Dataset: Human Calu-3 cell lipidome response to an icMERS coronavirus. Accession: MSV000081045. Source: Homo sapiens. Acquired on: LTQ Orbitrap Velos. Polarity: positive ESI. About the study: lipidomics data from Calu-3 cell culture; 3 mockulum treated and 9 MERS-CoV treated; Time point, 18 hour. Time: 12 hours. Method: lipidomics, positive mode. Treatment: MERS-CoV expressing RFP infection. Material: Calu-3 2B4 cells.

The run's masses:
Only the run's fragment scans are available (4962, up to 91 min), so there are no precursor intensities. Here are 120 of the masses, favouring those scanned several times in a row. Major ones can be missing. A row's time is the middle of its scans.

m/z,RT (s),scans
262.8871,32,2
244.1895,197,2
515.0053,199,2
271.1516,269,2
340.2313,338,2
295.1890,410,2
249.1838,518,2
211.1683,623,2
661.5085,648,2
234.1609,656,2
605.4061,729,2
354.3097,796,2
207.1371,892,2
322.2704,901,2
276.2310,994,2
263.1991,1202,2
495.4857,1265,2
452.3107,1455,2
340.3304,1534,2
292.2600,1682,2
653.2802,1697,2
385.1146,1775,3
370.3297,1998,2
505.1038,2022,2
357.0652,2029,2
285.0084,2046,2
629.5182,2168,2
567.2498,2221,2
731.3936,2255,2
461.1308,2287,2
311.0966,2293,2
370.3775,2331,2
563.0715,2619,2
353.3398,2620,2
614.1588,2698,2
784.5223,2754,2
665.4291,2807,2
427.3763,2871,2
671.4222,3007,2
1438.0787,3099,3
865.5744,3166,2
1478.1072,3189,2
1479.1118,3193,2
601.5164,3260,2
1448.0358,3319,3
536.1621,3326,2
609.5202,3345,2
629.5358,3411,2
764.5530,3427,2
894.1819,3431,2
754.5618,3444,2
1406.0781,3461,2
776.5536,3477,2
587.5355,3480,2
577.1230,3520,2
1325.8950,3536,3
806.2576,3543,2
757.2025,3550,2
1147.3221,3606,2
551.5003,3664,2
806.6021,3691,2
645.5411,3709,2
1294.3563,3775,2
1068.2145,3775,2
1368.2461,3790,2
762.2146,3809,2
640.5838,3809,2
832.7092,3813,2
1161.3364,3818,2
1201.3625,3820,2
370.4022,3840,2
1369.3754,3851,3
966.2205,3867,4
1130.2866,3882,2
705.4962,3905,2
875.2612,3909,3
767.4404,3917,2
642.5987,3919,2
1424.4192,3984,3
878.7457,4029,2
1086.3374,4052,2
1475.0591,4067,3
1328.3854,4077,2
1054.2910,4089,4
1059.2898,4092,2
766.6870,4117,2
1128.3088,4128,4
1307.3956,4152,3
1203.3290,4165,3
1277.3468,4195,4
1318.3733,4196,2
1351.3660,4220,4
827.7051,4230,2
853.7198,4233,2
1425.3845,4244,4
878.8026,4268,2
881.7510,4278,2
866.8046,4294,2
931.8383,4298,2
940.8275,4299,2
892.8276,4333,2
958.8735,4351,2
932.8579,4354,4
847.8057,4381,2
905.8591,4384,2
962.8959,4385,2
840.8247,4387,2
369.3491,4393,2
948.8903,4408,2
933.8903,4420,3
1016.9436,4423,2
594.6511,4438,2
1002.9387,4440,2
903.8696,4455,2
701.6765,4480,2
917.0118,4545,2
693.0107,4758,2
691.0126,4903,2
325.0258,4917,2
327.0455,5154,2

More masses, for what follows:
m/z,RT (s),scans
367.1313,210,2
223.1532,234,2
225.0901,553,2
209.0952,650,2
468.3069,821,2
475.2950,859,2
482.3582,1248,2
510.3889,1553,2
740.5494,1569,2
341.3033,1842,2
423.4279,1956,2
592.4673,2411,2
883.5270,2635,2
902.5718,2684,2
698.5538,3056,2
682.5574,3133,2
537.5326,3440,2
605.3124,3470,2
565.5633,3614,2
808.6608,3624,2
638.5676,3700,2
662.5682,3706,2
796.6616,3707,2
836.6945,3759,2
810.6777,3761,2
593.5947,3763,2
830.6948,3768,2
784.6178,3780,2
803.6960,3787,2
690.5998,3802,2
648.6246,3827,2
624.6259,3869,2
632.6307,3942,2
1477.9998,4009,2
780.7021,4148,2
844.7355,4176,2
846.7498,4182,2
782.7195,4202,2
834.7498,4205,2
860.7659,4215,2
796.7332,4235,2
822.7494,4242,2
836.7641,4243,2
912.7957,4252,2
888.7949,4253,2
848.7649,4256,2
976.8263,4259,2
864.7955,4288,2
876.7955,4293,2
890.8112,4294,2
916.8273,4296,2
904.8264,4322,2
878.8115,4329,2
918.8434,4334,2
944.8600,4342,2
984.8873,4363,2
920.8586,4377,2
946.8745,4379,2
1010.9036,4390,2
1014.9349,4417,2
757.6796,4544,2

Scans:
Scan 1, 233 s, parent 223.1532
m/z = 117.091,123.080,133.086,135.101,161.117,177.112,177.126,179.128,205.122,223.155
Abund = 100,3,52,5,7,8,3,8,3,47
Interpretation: Tentatively 3,6,9,12-Tetraoxatetradecan-1-ol, CCOCCOCCOCCOCCO (C10H22O5, [M+H]+). Estimated probability 0.68. Likely class: Organooxygen compounds.
Fragment ions:
  117.091 C6H13O2+
  133.086 C6H13O3+
  135.101 C6H15O3+
  161.117 C8H17O3+
  177.112 C8H17O4+
  179.128 C8H19O4+
  223.155 C10H23O5+ precursor
Chance of each structure for C10H22O5 [M+H]+:
  3,6,9,12-Tetraoxatetradecan-1-ol, CCOCCOCCOCCOCCO: 68%
  none of these: 32%

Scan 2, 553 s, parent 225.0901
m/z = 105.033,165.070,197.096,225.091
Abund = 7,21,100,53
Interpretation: Tentatively methyl 2-hydroxy-2,2-diphenylacetate, COC(=O)C(O)(c1ccccc1)c1ccccc1 (C15H14O3, [M+H-H2O]+). Estimated probability 0.69.
Fragment ions:
  105.033 C7H5O+
  165.070 C13H9+
  197.096 C14H13O+
  225.091 C15H13O2+ precursor
Chance of each structure for C15H14O3 [M+H-H2O]+:
  methyl 2-hydroxy-2,2-diphenylacetate, COC(=O)C(O)(c1ccccc1)c1ccccc1: 69%
  none of these: 31%

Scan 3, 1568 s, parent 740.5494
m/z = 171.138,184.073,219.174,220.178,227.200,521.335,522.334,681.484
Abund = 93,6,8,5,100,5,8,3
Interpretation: [M+NH4]+ of C38H74O12; a weak lead is CCCCCCCCCCCC(=O)OCCOCCOCCOCCOCCOCCOCCOCCOCCOC(=O)CCCCCCC or something close to it. Estimated probability 0.69.
Fragment ions:
  171.138 C10H19O2+
  219.174 C15H23O+
  227.200 C14H27O2+

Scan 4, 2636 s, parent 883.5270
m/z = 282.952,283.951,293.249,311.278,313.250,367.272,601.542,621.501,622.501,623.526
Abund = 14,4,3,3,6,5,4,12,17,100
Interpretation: Likely the lipid PI 38:6 (C47H79O13P, [M+H]+). A better scan would help confirm this. Estimated probability 0.90.
Fragment ions:
  623.526 C38H71O6+

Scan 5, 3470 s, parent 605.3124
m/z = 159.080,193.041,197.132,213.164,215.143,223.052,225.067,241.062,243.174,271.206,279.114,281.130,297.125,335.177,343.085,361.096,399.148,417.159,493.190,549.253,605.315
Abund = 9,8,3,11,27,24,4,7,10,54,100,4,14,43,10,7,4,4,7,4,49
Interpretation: [M+H]+ of Bis (2,4-di-tert-butylphenyl) pentaerythritol diphosphite (C33H50O6P2); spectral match. CC(C)(C)c1ccc(OP2OCC3(CO2)COP(Oc2ccc(C(C)(C)C)cc2C(C)(C)C)OC3)c(C(C)(C)C)c1.
Fragment ions:
  159.080 C11H11O+
  213.164 C16H21+
  215.143 C15H19O+
  223.052 C11H12O3P+
  243.174 C17H23O+
  271.206 C19H27O+
  279.114 C15H20O3P+
  335.177 C19H28O3P+
  605.315 C33H51O6P2+ precursor

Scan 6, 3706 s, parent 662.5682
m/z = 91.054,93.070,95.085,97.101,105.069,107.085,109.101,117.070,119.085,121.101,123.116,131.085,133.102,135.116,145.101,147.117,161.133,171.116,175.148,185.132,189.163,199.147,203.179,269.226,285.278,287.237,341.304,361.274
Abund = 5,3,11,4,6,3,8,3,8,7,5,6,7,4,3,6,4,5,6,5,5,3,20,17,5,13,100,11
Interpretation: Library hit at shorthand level: DG 18:0_20:4 | C41H72O5 | [M+NH4]+.
Fragment ions:
  91.054 C7H7+
  93.070 C7H9+
  95.085 C7H11+
  97.101 C7H13+
  105.069 C8H9+
  107.085 C8H11+
  109.101 C8H13+
  117.070 C9H9+
  119.085 C9H11+
  121.101 C9H13+
  123.116 C9H15+
  131.085 C10H11+
  133.102 C10H13+
  135.116 C10H15+
  145.101 C11H13+
  147.117 C11H15+
  161.133 C12H17+
  171.116 C13H15+
  175.148 C13H19+
  185.132 C14H17+
  189.163 C14H21+
  199.147 C15H19+
  203.179 C15H23+
  269.226 C20H29+
  285.278 C18H37O2+
  287.237 C20H31O+
  341.304 C21H41O3+
  361.274 C23H37O3+

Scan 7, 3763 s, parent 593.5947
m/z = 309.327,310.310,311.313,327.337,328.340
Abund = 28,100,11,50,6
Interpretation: [M+H]+ of C38H76N2O2; probably CCCCCCCCCCCCCCCCCC(=O)NCCNC(=O)CCCCCCCCCCCCCCCCC or a near isomer. Estimated probability 0.75. Likely class: Fatty Acyls.
Fragment ions:
  309.327 C20H41N2+
  310.310 C20H40NO+
  327.337 C20H43N2O+

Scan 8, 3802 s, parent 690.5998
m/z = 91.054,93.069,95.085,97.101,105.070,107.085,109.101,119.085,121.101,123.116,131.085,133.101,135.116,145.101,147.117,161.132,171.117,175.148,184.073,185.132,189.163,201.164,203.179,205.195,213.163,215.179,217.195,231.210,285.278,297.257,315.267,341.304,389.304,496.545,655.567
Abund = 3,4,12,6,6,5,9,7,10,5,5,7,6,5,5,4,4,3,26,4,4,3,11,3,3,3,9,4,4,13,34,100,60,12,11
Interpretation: [M+NH4]+ of DG 18:0_22:4, C43H76O5 (rule-based lipid annotation).
Fragment ions:
  95.085 C7H11+
  97.101 C7H13+
  105.070 C8H9+
  107.085 C8H11+
  109.101 C8H13+
  119.085 C9H11+
  121.101 C9H13+
  123.116 C9H15+
  131.085 C10H11+
  133.101 C10H13+
  135.116 C10H15+
  145.101 C11H13+
  147.117 C11H15+
  161.132 C12H17+
  203.179 C15H23+
  217.195 C16H25+
  231.210 C17H27+
  297.257 C22H33+
  315.267 C22H35O+
  341.304 C21H41O3+
  389.304 C25H41O3+
  496.545 C33H70NO+
  655.567 C43H75O4+

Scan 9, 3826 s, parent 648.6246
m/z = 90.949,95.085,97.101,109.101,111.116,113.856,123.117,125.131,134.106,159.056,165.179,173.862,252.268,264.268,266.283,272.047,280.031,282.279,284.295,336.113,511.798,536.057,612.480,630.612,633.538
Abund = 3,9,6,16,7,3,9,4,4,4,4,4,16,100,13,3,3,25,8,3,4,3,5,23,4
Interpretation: Level 3: Cer 18:1;O2/24:1 | C42H81NO3 | [M+H]+.
Fragment ions:
  95.085 C7H11+
  97.101 C7H13+
  109.101 C8H13+
  111.116 C8H15+
  123.117 C9H15+
  252.268 C17H34N+
  264.268 C18H34N+
  266.283 C18H36N+
  282.279 C18H36NO+
  284.295 C18H38NO+

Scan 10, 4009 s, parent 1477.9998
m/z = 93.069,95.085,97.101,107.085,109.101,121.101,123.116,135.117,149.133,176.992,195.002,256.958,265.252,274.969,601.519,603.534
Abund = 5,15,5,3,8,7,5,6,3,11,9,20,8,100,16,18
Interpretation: A weak lead: CL 72:5, C81H148O17P2, [M+Na]+. Estimated probability 0.57.
Fragment ions:
  93.069 C7H9+
  95.085 C7H11+
  97.101 C7H13+
  109.101 C8H13+
  121.101 C9H13+
  123.116 C9H15+
  135.117 C10H15+
  176.992 C3H7NaO5P+
  195.002 C3H9NaO6P+
  256.958 C3H8NaO8P2+
  265.252 C18H33O+
  274.969 C3H10NaO9P2+

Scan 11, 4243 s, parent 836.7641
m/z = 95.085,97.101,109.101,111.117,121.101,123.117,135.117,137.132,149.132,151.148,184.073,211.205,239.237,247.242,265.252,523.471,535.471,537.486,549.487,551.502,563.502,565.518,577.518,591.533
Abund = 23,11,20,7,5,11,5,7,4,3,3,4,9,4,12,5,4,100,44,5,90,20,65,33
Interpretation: [M+NH4]+ of TG 49:1, C52H98O6 (rule-based lipid annotation).
Fragment ions:
  95.085 C7H11+
  97.101 C7H13+
  109.101 C8H13+
  111.117 C8H15+
  121.101 C9H13+
  123.117 C9H15+
  135.117 C10H15+
  137.132 C10H17+
  239.237 C16H31O+
  265.252 C18H33O+
  523.471 C33H63O4+
  535.471 C34H63O4+
  537.486 C34H65O4+
  549.487 C35H65O4+
  551.502 C35H67O4+
  563.502 C36H67O4+
  565.518 C36H69O4+
  577.518 C37H69O4+
  591.533 C38H71O4+

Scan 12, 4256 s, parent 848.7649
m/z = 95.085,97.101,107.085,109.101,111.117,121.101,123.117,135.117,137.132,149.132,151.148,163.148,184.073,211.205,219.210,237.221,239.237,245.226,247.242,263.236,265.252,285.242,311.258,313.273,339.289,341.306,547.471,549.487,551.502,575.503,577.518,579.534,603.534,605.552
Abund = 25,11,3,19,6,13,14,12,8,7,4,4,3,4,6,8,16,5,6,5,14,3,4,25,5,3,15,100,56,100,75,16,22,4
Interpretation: Lipid: TG 50:2 (C53H98O6, [M+NH4]+).
Fragment ions:
  95.085 C7H11+
  97.101 C7H13+
  109.101 C8H13+
  111.117 C8H15+
  121.101 C9H13+
  123.117 C9H15+
  135.117 C10H15+
  137.132 C10H17+
  149.132 C11H17+
  151.148 C11H19+
  219.210 C16H27+
  237.221 C16H29O+
  239.237 C16H31O+
  245.226 C18H29+
  247.242 C18H31+
  263.236 C18H31O+
  265.252 C18H33O+
  313.273 C19H37O3+
  339.289 C21H39O3+
  547.471 C35H63O4+
  549.487 C35H65O4+
  551.502 C35H67O4+
  575.503 C37H67O4+
  577.518 C37H69O4+
  579.534 C37H71O4+
  603.534 C39H71O4+

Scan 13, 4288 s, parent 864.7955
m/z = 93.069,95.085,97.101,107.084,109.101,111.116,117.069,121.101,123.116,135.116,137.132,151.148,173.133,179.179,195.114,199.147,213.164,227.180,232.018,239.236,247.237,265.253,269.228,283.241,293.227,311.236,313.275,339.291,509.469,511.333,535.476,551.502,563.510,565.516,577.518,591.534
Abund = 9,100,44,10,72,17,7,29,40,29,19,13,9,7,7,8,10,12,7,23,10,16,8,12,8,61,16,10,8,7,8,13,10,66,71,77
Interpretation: [M+NH4]+ of TG 51:1, C54H102O6 (rule-based lipid annotation). Only the total of carbons and double bonds is known.
Fragment ions:
  95.085 C7H11+
  97.101 C7H13+
  107.084 C8H11+
  109.101 C8H13+
  111.116 C8H15+
  117.069 C9H9+
  121.101 C9H13+
  123.116 C9H15+
  135.116 C10H15+
  137.132 C10H17+
  151.148 C11H19+
  173.133 C13H17+
  179.179 C13H23+
  199.147 C15H19+
  213.164 C16H21+
  227.180 C17H23+
  239.236 C16H31O+
  265.253 C18H33O+
  283.241 C21H31+
  293.227 C22H29+
  311.236 C22H31O+
  313.275 C22H35N+•
  551.502 C35H67O4+
  565.516 C36H69O4+
  577.518 C37H69O4+
  591.534 C38H71O4+

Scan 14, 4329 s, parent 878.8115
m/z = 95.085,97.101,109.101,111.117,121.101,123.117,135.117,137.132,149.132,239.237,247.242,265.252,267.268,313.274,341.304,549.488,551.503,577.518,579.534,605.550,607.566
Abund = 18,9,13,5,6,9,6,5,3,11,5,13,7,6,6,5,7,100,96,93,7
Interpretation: [M+NH4]+ of TG 52:1, C55H104O6 (rule-based lipid annotation).
Fragment ions:
  95.085 C7H11+
  97.101 C7H13+
  109.101 C8H13+
  111.117 C8H15+
  121.101 C9H13+
  123.117 C9H15+
  135.117 C10H15+
  137.132 C10H17+
  239.237 C16H31O+
  247.242 C18H31+
  265.252 C18H33O+
  267.268 C18H35O+
  313.274 C19H37O3+
  341.304 C21H41O3+
  549.488 C35H65O4+
  551.503 C35H67O4+
  577.518 C37H69O4+
  579.534 C37H71O4+
  605.550 C39H73O4+
  607.566 C39H75O4+

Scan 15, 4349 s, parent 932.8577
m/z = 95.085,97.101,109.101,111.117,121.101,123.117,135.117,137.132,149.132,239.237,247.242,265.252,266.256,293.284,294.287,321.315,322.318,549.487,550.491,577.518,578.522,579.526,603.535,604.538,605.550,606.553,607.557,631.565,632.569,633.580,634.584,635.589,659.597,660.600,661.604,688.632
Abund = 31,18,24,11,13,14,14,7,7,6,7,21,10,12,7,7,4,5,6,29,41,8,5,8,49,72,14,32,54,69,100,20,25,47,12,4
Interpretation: triacylglycerol; TG 56:2; C59H110O6; [M+NH4]+.
Fragment ions:
  95.085 C7H11+
  97.101 C7H13+
  109.101 C8H13+
  111.117 C8H15+
  121.101 C9H13+
  123.117 C9H15+
  135.117 C10H15+
  137.132 C10H17+
  149.132 C11H17+
  239.237 C16H31O+
  247.242 C18H31+
  265.252 C18H33O+
  293.284 C20H37O+
  321.315 C22H41O+
  549.487 C35H65O4+
  577.518 C37H69O4+
  603.535 C39H71O4+
  605.550 C39H73O4+
  631.565 C41H75O4+
  633.580 C41H77O4+
  659.597 C43H79O4+

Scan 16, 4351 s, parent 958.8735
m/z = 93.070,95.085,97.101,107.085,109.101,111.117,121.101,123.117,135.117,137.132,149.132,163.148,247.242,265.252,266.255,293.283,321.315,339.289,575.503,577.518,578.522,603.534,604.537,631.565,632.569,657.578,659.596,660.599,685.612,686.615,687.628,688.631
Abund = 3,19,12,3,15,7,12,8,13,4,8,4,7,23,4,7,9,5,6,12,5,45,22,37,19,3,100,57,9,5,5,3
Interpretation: Level 3: TG 58:3 | C61H112O6 | [M+NH4]+.
Fragment ions:
  95.085 C7H11+
  97.101 C7H13+
  109.101 C8H13+
  111.117 C8H15+
  121.101 C9H13+
  123.117 C9H15+
  135.117 C10H15+
  137.132 C10H17+
  149.132 C11H17+
  247.242 C18H31+
  265.252 C18H33O+
  293.283 C20H37O+
  321.315 C22H41O+
  339.289 C21H39O3+
  575.503 C37H67O4+
  577.518 C37H69O4+
  603.534 C39H71O4+
  631.565 C41H75O4+
  659.596 C43H79O4+
  685.612 C45H81O4+
  687.628 C45H83O4+

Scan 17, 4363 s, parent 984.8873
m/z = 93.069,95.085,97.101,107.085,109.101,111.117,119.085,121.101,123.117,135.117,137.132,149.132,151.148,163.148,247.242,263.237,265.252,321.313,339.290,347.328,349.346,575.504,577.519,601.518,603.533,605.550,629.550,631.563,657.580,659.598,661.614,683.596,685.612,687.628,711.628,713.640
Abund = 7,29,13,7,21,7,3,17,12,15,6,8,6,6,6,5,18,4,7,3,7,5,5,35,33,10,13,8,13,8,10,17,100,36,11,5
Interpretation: Lipid: TG 60:4 (C63H114O6, [M+NH4]+). Sum composition; the individual chains are not resolved.
Fragment ions:
  93.069 C7H9+
  95.085 C7H11+
  97.101 C7H13+
  107.085 C8H11+
  109.101 C8H13+
  111.117 C8H15+
  121.101 C9H13+
  123.117 C9H15+
  135.117 C10H15+
  137.132 C10H17+
  149.132 C11H17+
  151.148 C11H19+
  163.148 C12H19+
  247.242 C18H31+
  263.237 C18H31O+
  265.252 C18H33O+
  339.290 C21H39O3+
  349.346 C24H45O+
  575.504 C37H67O4+
  577.519 C37H69O4+
  601.518 C39H69O4+
  603.533 C39H71O4+
  605.550 C39H73O4+
  629.550 C41H73O4+
  631.563 C41H75O4+
  657.580 C43H77O4+
  659.598 C43H79O4+
  661.614 C43H81O4+
  683.596 C45H79O4+
  685.612 C45H81O4+
  687.628 C45H83O4+
  711.628 C47H83O4+

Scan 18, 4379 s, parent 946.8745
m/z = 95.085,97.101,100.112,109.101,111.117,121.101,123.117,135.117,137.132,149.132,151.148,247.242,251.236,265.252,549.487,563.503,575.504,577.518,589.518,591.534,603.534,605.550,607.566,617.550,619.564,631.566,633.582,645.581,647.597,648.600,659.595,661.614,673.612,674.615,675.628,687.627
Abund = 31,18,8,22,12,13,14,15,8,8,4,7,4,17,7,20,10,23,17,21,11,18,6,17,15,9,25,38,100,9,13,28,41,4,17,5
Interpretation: Lipid: TG 57:2 (C60H112O6, [M+NH4]+). Sum composition; the individual chains are not resolved.
Fragment ions:
  95.085 C7H11+
  97.101 C7H13+
  100.112 C6H14N+
  109.101 C8H13+
  111.117 C8H15+
  121.101 C9H13+
  123.117 C9H15+
  135.117 C10H15+
  137.132 C10H17+
  149.132 C11H17+
  151.148 C11H19+
  247.242 C18H31+
  251.236 C17H31O+
  265.252 C18H33O+
  549.487 C35H65O4+
  563.503 C36H67O4+
  575.504 C37H67O4+
  577.518 C37H69O4+
  589.518 C38H69O4+
  591.534 C38H71O4+
  603.534 C39H71O4+
  605.550 C39H73O4+
  607.566 C39H75O4+
  617.550 C40H73O4+
  619.564 C40H75O4+
  631.566 C41H75O4+
  633.582 C41H77O4+
  645.581 C42H77O4+
  647.597 C42H79O4+
  659.595 C43H79O4+
  661.614 C43H81O4+
  673.612 C44H81O4+
  675.628 C44H83O4+
  687.627 C45H83O4+

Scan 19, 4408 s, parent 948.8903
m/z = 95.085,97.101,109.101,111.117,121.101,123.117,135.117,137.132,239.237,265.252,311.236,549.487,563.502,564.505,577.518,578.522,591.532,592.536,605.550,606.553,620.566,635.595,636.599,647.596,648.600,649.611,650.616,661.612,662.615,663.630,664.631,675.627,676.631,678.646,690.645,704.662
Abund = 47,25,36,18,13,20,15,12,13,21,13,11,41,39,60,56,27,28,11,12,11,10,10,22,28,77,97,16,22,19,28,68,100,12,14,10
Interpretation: Lipid: TG 57:1 (C60H114O6, [M+NH4]+). Only the total of carbons and double bonds is known.
Fragment ions:
  95.085 C7H11+
  97.101 C7H13+
  109.101 C8H13+
  111.117 C8H15+
  121.101 C9H13+
  123.117 C9H15+
  135.117 C10H15+
  137.132 C10H17+
  239.237 C16H31O+
  265.252 C18H33O+
  311.236 C22H31O+
  549.487 C35H65O4+
  563.502 C36H67O4+
  577.518 C37H69O4+
  591.532 C38H71O4+
  605.550 C39H73O4+
  635.595 C41H79O4+
  647.596 C42H79O4+
  649.611 C42H81O4+
  661.612 C43H81O4+
  663.630 C43H83O4+
  675.627 C44H83O4+

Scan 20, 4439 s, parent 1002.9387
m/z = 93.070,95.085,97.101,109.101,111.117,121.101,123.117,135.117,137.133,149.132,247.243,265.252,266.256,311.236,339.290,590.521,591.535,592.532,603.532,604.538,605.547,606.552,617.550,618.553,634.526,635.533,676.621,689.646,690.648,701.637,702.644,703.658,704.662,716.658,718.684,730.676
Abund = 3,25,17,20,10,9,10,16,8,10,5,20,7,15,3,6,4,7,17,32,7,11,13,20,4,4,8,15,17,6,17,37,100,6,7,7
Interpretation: triacylglycerol; TG 61:2; C64H120O6; [M+NH4]+.
Fragment ions:
  95.085 C7H11+
  97.101 C7H13+
  109.101 C8H13+
  111.117 C8H15+
  121.101 C9H13+
  123.117 C9H15+
  135.117 C10H15+
  137.133 C10H17+
  149.132 C11H17+
  247.243 C18H31+
  265.252 C18H33O+
  311.236 C22H31O+
  603.532 C39H71O4+
  617.550 C40H73O4+
  676.621 C43H82NO4+
  703.658 C46H87O4+

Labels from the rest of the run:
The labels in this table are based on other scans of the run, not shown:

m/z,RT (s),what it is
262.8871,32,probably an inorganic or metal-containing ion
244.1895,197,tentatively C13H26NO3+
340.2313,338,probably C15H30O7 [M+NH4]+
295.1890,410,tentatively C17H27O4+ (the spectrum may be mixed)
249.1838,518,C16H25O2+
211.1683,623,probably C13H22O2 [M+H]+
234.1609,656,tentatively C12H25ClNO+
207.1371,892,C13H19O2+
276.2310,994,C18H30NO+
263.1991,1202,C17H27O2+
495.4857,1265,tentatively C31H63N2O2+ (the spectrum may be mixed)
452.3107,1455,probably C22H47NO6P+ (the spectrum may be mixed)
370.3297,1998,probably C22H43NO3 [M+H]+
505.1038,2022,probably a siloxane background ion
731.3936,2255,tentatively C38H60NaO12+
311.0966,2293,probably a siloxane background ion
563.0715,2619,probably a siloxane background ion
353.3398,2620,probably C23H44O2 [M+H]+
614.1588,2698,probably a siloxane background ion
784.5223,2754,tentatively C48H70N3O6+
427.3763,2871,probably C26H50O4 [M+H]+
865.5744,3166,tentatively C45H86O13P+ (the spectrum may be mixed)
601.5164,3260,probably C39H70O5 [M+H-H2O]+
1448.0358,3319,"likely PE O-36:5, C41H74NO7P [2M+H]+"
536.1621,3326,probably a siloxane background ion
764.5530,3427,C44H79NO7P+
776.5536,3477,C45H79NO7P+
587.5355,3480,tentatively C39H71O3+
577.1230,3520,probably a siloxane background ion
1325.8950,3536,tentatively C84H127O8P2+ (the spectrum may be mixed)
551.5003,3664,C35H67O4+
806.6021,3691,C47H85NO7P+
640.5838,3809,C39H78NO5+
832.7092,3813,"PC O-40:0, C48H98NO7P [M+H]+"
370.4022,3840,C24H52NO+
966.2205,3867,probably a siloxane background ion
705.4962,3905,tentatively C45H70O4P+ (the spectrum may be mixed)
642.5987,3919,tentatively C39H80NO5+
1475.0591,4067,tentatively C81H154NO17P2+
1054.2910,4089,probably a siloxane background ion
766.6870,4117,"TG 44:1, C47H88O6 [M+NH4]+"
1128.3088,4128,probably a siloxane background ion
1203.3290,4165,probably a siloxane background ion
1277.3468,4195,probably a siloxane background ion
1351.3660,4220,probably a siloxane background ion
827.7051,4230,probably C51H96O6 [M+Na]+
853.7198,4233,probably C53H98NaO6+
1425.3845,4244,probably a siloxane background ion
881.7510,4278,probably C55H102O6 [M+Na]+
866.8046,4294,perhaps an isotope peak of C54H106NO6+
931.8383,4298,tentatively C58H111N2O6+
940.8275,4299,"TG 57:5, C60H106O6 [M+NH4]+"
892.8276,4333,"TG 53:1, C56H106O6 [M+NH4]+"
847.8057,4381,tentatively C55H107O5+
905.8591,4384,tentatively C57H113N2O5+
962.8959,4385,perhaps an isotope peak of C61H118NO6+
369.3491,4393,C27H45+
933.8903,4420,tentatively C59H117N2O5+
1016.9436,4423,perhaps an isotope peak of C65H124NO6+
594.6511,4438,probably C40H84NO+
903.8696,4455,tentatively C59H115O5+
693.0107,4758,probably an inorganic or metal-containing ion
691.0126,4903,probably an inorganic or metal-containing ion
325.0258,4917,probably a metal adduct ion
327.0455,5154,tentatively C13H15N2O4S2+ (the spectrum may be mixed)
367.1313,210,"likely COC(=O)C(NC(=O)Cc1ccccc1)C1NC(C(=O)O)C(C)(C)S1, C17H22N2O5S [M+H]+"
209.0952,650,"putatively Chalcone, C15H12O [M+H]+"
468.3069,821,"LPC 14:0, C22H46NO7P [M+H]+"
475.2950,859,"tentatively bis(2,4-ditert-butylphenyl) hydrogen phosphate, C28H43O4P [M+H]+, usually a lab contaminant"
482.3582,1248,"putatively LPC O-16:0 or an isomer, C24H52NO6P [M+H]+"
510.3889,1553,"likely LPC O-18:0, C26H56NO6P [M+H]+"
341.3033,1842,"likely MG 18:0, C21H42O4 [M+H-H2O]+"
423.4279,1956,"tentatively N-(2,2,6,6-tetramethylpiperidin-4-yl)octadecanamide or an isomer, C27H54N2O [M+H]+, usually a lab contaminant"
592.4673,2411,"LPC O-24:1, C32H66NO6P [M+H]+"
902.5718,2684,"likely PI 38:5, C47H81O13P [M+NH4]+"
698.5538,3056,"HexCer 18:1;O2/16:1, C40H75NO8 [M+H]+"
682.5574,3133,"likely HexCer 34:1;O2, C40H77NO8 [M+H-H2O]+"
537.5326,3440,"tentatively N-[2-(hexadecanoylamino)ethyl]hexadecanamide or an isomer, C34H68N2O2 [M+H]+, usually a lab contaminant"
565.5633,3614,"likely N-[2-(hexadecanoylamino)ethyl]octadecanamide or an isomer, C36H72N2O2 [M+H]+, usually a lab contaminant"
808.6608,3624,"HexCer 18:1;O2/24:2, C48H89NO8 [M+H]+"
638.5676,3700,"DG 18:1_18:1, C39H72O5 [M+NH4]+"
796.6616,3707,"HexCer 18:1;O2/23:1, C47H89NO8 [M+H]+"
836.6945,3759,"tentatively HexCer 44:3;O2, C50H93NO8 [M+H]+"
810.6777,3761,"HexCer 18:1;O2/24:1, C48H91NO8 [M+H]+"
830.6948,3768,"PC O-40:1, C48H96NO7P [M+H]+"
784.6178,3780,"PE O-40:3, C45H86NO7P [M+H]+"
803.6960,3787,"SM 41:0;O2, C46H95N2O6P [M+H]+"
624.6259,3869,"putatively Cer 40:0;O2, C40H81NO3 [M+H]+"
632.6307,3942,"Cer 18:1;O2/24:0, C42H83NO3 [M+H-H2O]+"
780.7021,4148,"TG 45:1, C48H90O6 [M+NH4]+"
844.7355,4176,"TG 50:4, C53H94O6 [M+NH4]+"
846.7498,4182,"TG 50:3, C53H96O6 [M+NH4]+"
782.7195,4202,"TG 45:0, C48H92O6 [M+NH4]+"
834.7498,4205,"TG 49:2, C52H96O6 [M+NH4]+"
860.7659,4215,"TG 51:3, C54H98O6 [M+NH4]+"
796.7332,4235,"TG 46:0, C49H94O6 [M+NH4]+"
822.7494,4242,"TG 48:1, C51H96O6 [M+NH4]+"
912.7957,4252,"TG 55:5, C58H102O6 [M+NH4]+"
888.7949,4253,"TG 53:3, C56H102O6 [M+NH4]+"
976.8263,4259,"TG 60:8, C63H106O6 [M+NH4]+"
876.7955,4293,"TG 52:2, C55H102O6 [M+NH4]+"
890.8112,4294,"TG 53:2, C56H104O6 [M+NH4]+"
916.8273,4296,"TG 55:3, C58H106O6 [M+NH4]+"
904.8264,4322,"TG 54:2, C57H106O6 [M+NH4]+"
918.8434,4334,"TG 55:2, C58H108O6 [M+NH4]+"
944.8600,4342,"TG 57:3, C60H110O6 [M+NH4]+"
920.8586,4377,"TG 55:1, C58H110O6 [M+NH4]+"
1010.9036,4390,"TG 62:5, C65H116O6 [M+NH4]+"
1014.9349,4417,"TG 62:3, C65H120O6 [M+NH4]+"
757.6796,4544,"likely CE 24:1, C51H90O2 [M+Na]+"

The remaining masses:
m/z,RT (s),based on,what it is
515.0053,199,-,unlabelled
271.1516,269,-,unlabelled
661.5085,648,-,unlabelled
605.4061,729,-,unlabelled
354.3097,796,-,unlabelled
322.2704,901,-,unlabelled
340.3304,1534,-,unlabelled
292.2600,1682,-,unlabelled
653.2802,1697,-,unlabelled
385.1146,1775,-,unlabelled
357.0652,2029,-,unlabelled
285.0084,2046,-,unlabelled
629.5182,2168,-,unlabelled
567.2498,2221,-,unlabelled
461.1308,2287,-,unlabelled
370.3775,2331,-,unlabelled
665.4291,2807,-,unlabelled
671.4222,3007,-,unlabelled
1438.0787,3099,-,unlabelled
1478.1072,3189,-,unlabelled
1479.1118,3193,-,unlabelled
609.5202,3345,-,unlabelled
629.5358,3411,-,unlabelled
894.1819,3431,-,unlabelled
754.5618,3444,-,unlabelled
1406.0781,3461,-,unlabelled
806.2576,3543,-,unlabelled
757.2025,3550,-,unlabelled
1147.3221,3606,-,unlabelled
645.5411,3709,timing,probably [M+H]+ of the molecule that gives 662.5682 (putatively DG 18:0_20:4)
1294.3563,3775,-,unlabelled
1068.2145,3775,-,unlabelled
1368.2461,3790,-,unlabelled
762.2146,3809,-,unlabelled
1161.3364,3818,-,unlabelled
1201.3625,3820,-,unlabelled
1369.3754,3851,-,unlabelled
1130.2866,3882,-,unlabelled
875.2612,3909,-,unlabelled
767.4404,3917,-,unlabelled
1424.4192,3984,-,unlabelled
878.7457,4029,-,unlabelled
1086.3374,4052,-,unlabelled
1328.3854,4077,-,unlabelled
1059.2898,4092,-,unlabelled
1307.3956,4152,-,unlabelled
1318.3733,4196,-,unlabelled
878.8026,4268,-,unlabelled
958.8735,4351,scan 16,"TG 58:3, C61H112O6 [M+NH4]+"
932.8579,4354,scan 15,"TG 56:2, C59H110O6 [M+NH4]+"
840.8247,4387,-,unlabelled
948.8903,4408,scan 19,"TG 57:1, C60H114O6 [M+NH4]+"
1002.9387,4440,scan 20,"TG 61:2, C64H120O6 [M+NH4]+"
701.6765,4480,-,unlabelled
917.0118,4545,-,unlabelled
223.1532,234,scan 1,"tentatively 3,6,9,12-Tetraoxatetradecan-1-ol, C10H22O5 [M+H]+, usually a lab contaminant"
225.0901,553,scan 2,"tentatively methyl 2-hydroxy-2,2-diphenylacetate, C15H14O3 [M+H-H2O]+"
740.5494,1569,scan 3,"tentatively CCCCCCCCCCCC(=O)OCCOCCOCCOCCOCCOCCOCCOCCOCCOC(=O)CCCCCCC or an isomer, C38H74O12 [M+NH4]+, usually a lab contaminant"
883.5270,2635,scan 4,"likely PI 38:6, C47H79O13P [M+H]+"
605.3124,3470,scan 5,"putatively Bis (2,4-di-tert-butylphenyl) pentaerythritol diphosphite, C33H50O6P2 [M+H]+, usually a lab contaminant"
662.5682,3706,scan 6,"putatively DG 18:0_20:4, C41H72O5 [M+NH4]+"
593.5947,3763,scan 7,"likely CCCCCCCCCCCCCCCCCC(=O)NCCNC(=O)CCCCCCCCCCCCCCCCC or an isomer, C38H76N2O2 [M+H]+, usually a lab contaminant"
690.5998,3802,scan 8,"DG 18:0_22:4, C43H76O5 [M+NH4]+"
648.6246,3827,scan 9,"Cer 18:1;O2/24:1, C42H81NO3 [M+H]+"
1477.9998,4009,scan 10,"tentatively CL 72:5, C81H148O17P2 [M+Na]+"
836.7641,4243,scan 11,"TG 49:1, C52H98O6 [M+NH4]+"
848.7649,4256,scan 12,"TG 50:2, C53H98O6 [M+NH4]+"
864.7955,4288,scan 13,"TG 51:1, C54H102O6 [M+NH4]+"
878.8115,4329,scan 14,"TG 52:1, C55H104O6 [M+NH4]+"
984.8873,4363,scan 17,"TG 60:4, C63H114O6 [M+NH4]+"
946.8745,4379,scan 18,"TG 57:2, C60H112O6 [M+NH4]+"

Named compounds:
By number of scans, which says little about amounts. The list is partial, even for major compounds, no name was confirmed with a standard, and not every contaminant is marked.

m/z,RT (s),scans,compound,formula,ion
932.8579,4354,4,TG 56:2,C59H110O6,[M+NH4]+
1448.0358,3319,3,likely PE O-36:5,C41H74NO7P,[2M+H]+
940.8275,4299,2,TG 57:5,C60H106O6,[M+NH4]+
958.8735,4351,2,TG 58:3,C61H112O6,[M+NH4]+
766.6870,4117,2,TG 44:1,C47H88O6,[M+NH4]+
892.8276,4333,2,TG 53:1,C56H106O6,[M+NH4]+
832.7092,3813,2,PC O-40:0,C48H98NO7P,[M+H]+
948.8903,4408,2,TG 57:1,C60H114O6,[M+NH4]+
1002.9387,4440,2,TG 61:2,C64H120O6,[M+NH4]+
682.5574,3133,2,likely HexCer 34:1;O2,C40H77NO8,[M+H-H2O]+
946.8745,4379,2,TG 57:2,C60H112O6,[M+NH4]+
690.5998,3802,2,DG 18:0_22:4,C43H76O5,[M+NH4]+
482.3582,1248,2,putatively LPC O-16:0 or an isomer,C24H52NO6P,[M+H]+
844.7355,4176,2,TG 50:4,C53H94O6,[M+NH4]+
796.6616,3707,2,HexCer 18:1;O2/23:1,C47H89NO8,[M+H]+
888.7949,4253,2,TG 53:3,C56H102O6,[M+NH4]+
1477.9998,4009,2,tentatively CL 72:5,C81H148O17P2,[M+Na]+
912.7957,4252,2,TG 55:5,C58H102O6,[M+NH4]+
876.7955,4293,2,TG 52:2,C55H102O6,[M+NH4]+
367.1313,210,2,likely COC(=O)C(NC(=O)Cc1ccccc1)C1NC(C(=O)O)C(C)(C)S1,C17H22N2O5S,[M+H]+
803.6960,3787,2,SM 41:0;O2,C46H95N2O6P,[M+H]+
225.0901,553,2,"tentatively methyl 2-hydroxy-2,2-diphenylacetate",C15H14O3,[M+H-H2O]+
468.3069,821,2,LPC 14:0,C22H46NO7P,[M+H]+
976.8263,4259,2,TG 60:8,C63H106O6,[M+NH4]+
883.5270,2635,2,likely PI 38:6,C47H79O13P,[M+H]+
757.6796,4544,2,likely CE 24:1,C51H90O2,[M+Na]+
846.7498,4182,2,TG 50:3,C53H96O6,[M+NH4]+
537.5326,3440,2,"tentatively N-[2-(hexadecanoylamino)ethyl]hexadecanamide or an isomer, usually a lab contaminant",C34H68N2O2,[M+H]+
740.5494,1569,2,"tentatively CCCCCCCCCCCC(=O)OCCOCCOCCOCCOCCOCCOCCOCCOCCOC(=O)CCCCCCC or an isomer, usually a lab contaminant",C38H74O12,[M+NH4]+
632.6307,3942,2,Cer 18:1;O2/24:0,C42H83NO3,[M+H-H2O]+
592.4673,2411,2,LPC O-24:1,C32H66NO6P,[M+H]+
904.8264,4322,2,TG 54:2,C57H106O6,[M+NH4]+
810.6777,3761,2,HexCer 18:1;O2/24:1,C48H91NO8,[M+H]+
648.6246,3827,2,Cer 18:1;O2/24:1,C42H81NO3,[M+H]+
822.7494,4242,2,TG 48:1,C51H96O6,[M+NH4]+
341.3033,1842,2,likely MG 18:0,C21H42O4,[M+H-H2O]+
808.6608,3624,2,HexCer 18:1;O2/24:2,C48H89NO8,[M+H]+
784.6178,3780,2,PE O-40:3,C45H86NO7P,[M+H]+
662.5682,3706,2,putatively DG 18:0_20:4,C41H72O5,[M+NH4]+
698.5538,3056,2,HexCer 18:1;O2/16:1,C40H75NO8,[M+H]+
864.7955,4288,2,TG 51:1,C54H102O6,[M+NH4]+
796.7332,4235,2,TG 46:0,C49H94O6,[M+NH4]+
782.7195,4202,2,TG 45:0,C48H92O6,[M+NH4]+
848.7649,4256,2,TG 50:2,C53H98O6,[M+NH4]+
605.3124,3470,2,"putatively Bis (2,4-di-tert-butylphenyl) pentaerythritol diphosphite, usually a lab contaminant",C33H50O6P2,[M+H]+
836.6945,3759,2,tentatively HexCer 44:3;O2,C50H93NO8,[M+H]+
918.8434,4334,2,TG 55:2,C58H108O6,[M+NH4]+
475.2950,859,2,"tentatively bis(2,4-ditert-butylphenyl) hydrogen phosphate, usually a lab contaminant",C28H43O4P,[M+H]+
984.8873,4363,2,TG 60:4,C63H114O6,[M+NH4]+
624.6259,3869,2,putatively Cer 40:0;O2,C40H81NO3,[M+H]+
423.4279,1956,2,"tentatively N-(2,2,6,6-tetramethylpiperidin-4-yl)octadecanamide or an isomer, usually a lab contaminant",C27H54N2O,[M+H]+
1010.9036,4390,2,TG 62:5,C65H116O6,[M+NH4]+
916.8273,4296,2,TG 55:3,C58H106O6,[M+NH4]+
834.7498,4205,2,TG 49:2,C52H96O6,[M+NH4]+
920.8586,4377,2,TG 55:1,C58H110O6,[M+NH4]+
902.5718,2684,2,likely PI 38:5,C47H81O13P,[M+NH4]+
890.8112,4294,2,TG 53:2,C56H104O6,[M+NH4]+
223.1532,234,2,"tentatively 3,6,9,12-Tetraoxatetradecan-1-ol, usually a lab contaminant",C10H22O5,[M+H]+
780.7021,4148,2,TG 45:1,C48H90O6,[M+NH4]+
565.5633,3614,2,"likely N-[2-(hexadecanoylamino)ethyl]octadecanamide or an isomer, usually a lab contaminant",C36H72N2O2,[M+H]+
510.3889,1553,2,likely LPC O-18:0,C26H56NO6P,[M+H]+
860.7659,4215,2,TG 51:3,C54H98O6,[M+NH4]+
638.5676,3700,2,DG 18:1_18:1,C39H72O5,[M+NH4]+
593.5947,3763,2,"likely CCCCCCCCCCCCCCCCCC(=O)NCCNC(=O)CCCCCCCCCCCCCCCCC or an isomer, usually a lab contaminant",C38H76N2O2,[M+H]+
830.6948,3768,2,PC O-40:1,C48H96NO7P,[M+H]+
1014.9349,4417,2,TG 62:3,C65H120O6,[M+NH4]+
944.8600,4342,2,TG 57:3,C60H110O6,[M+NH4]+
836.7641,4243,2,TG 49:1,C52H98O6,[M+NH4]+
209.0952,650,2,putatively Chalcone,C15H12O,[M+H]+
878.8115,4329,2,TG 52:1,C55H104O6,[M+NH4]+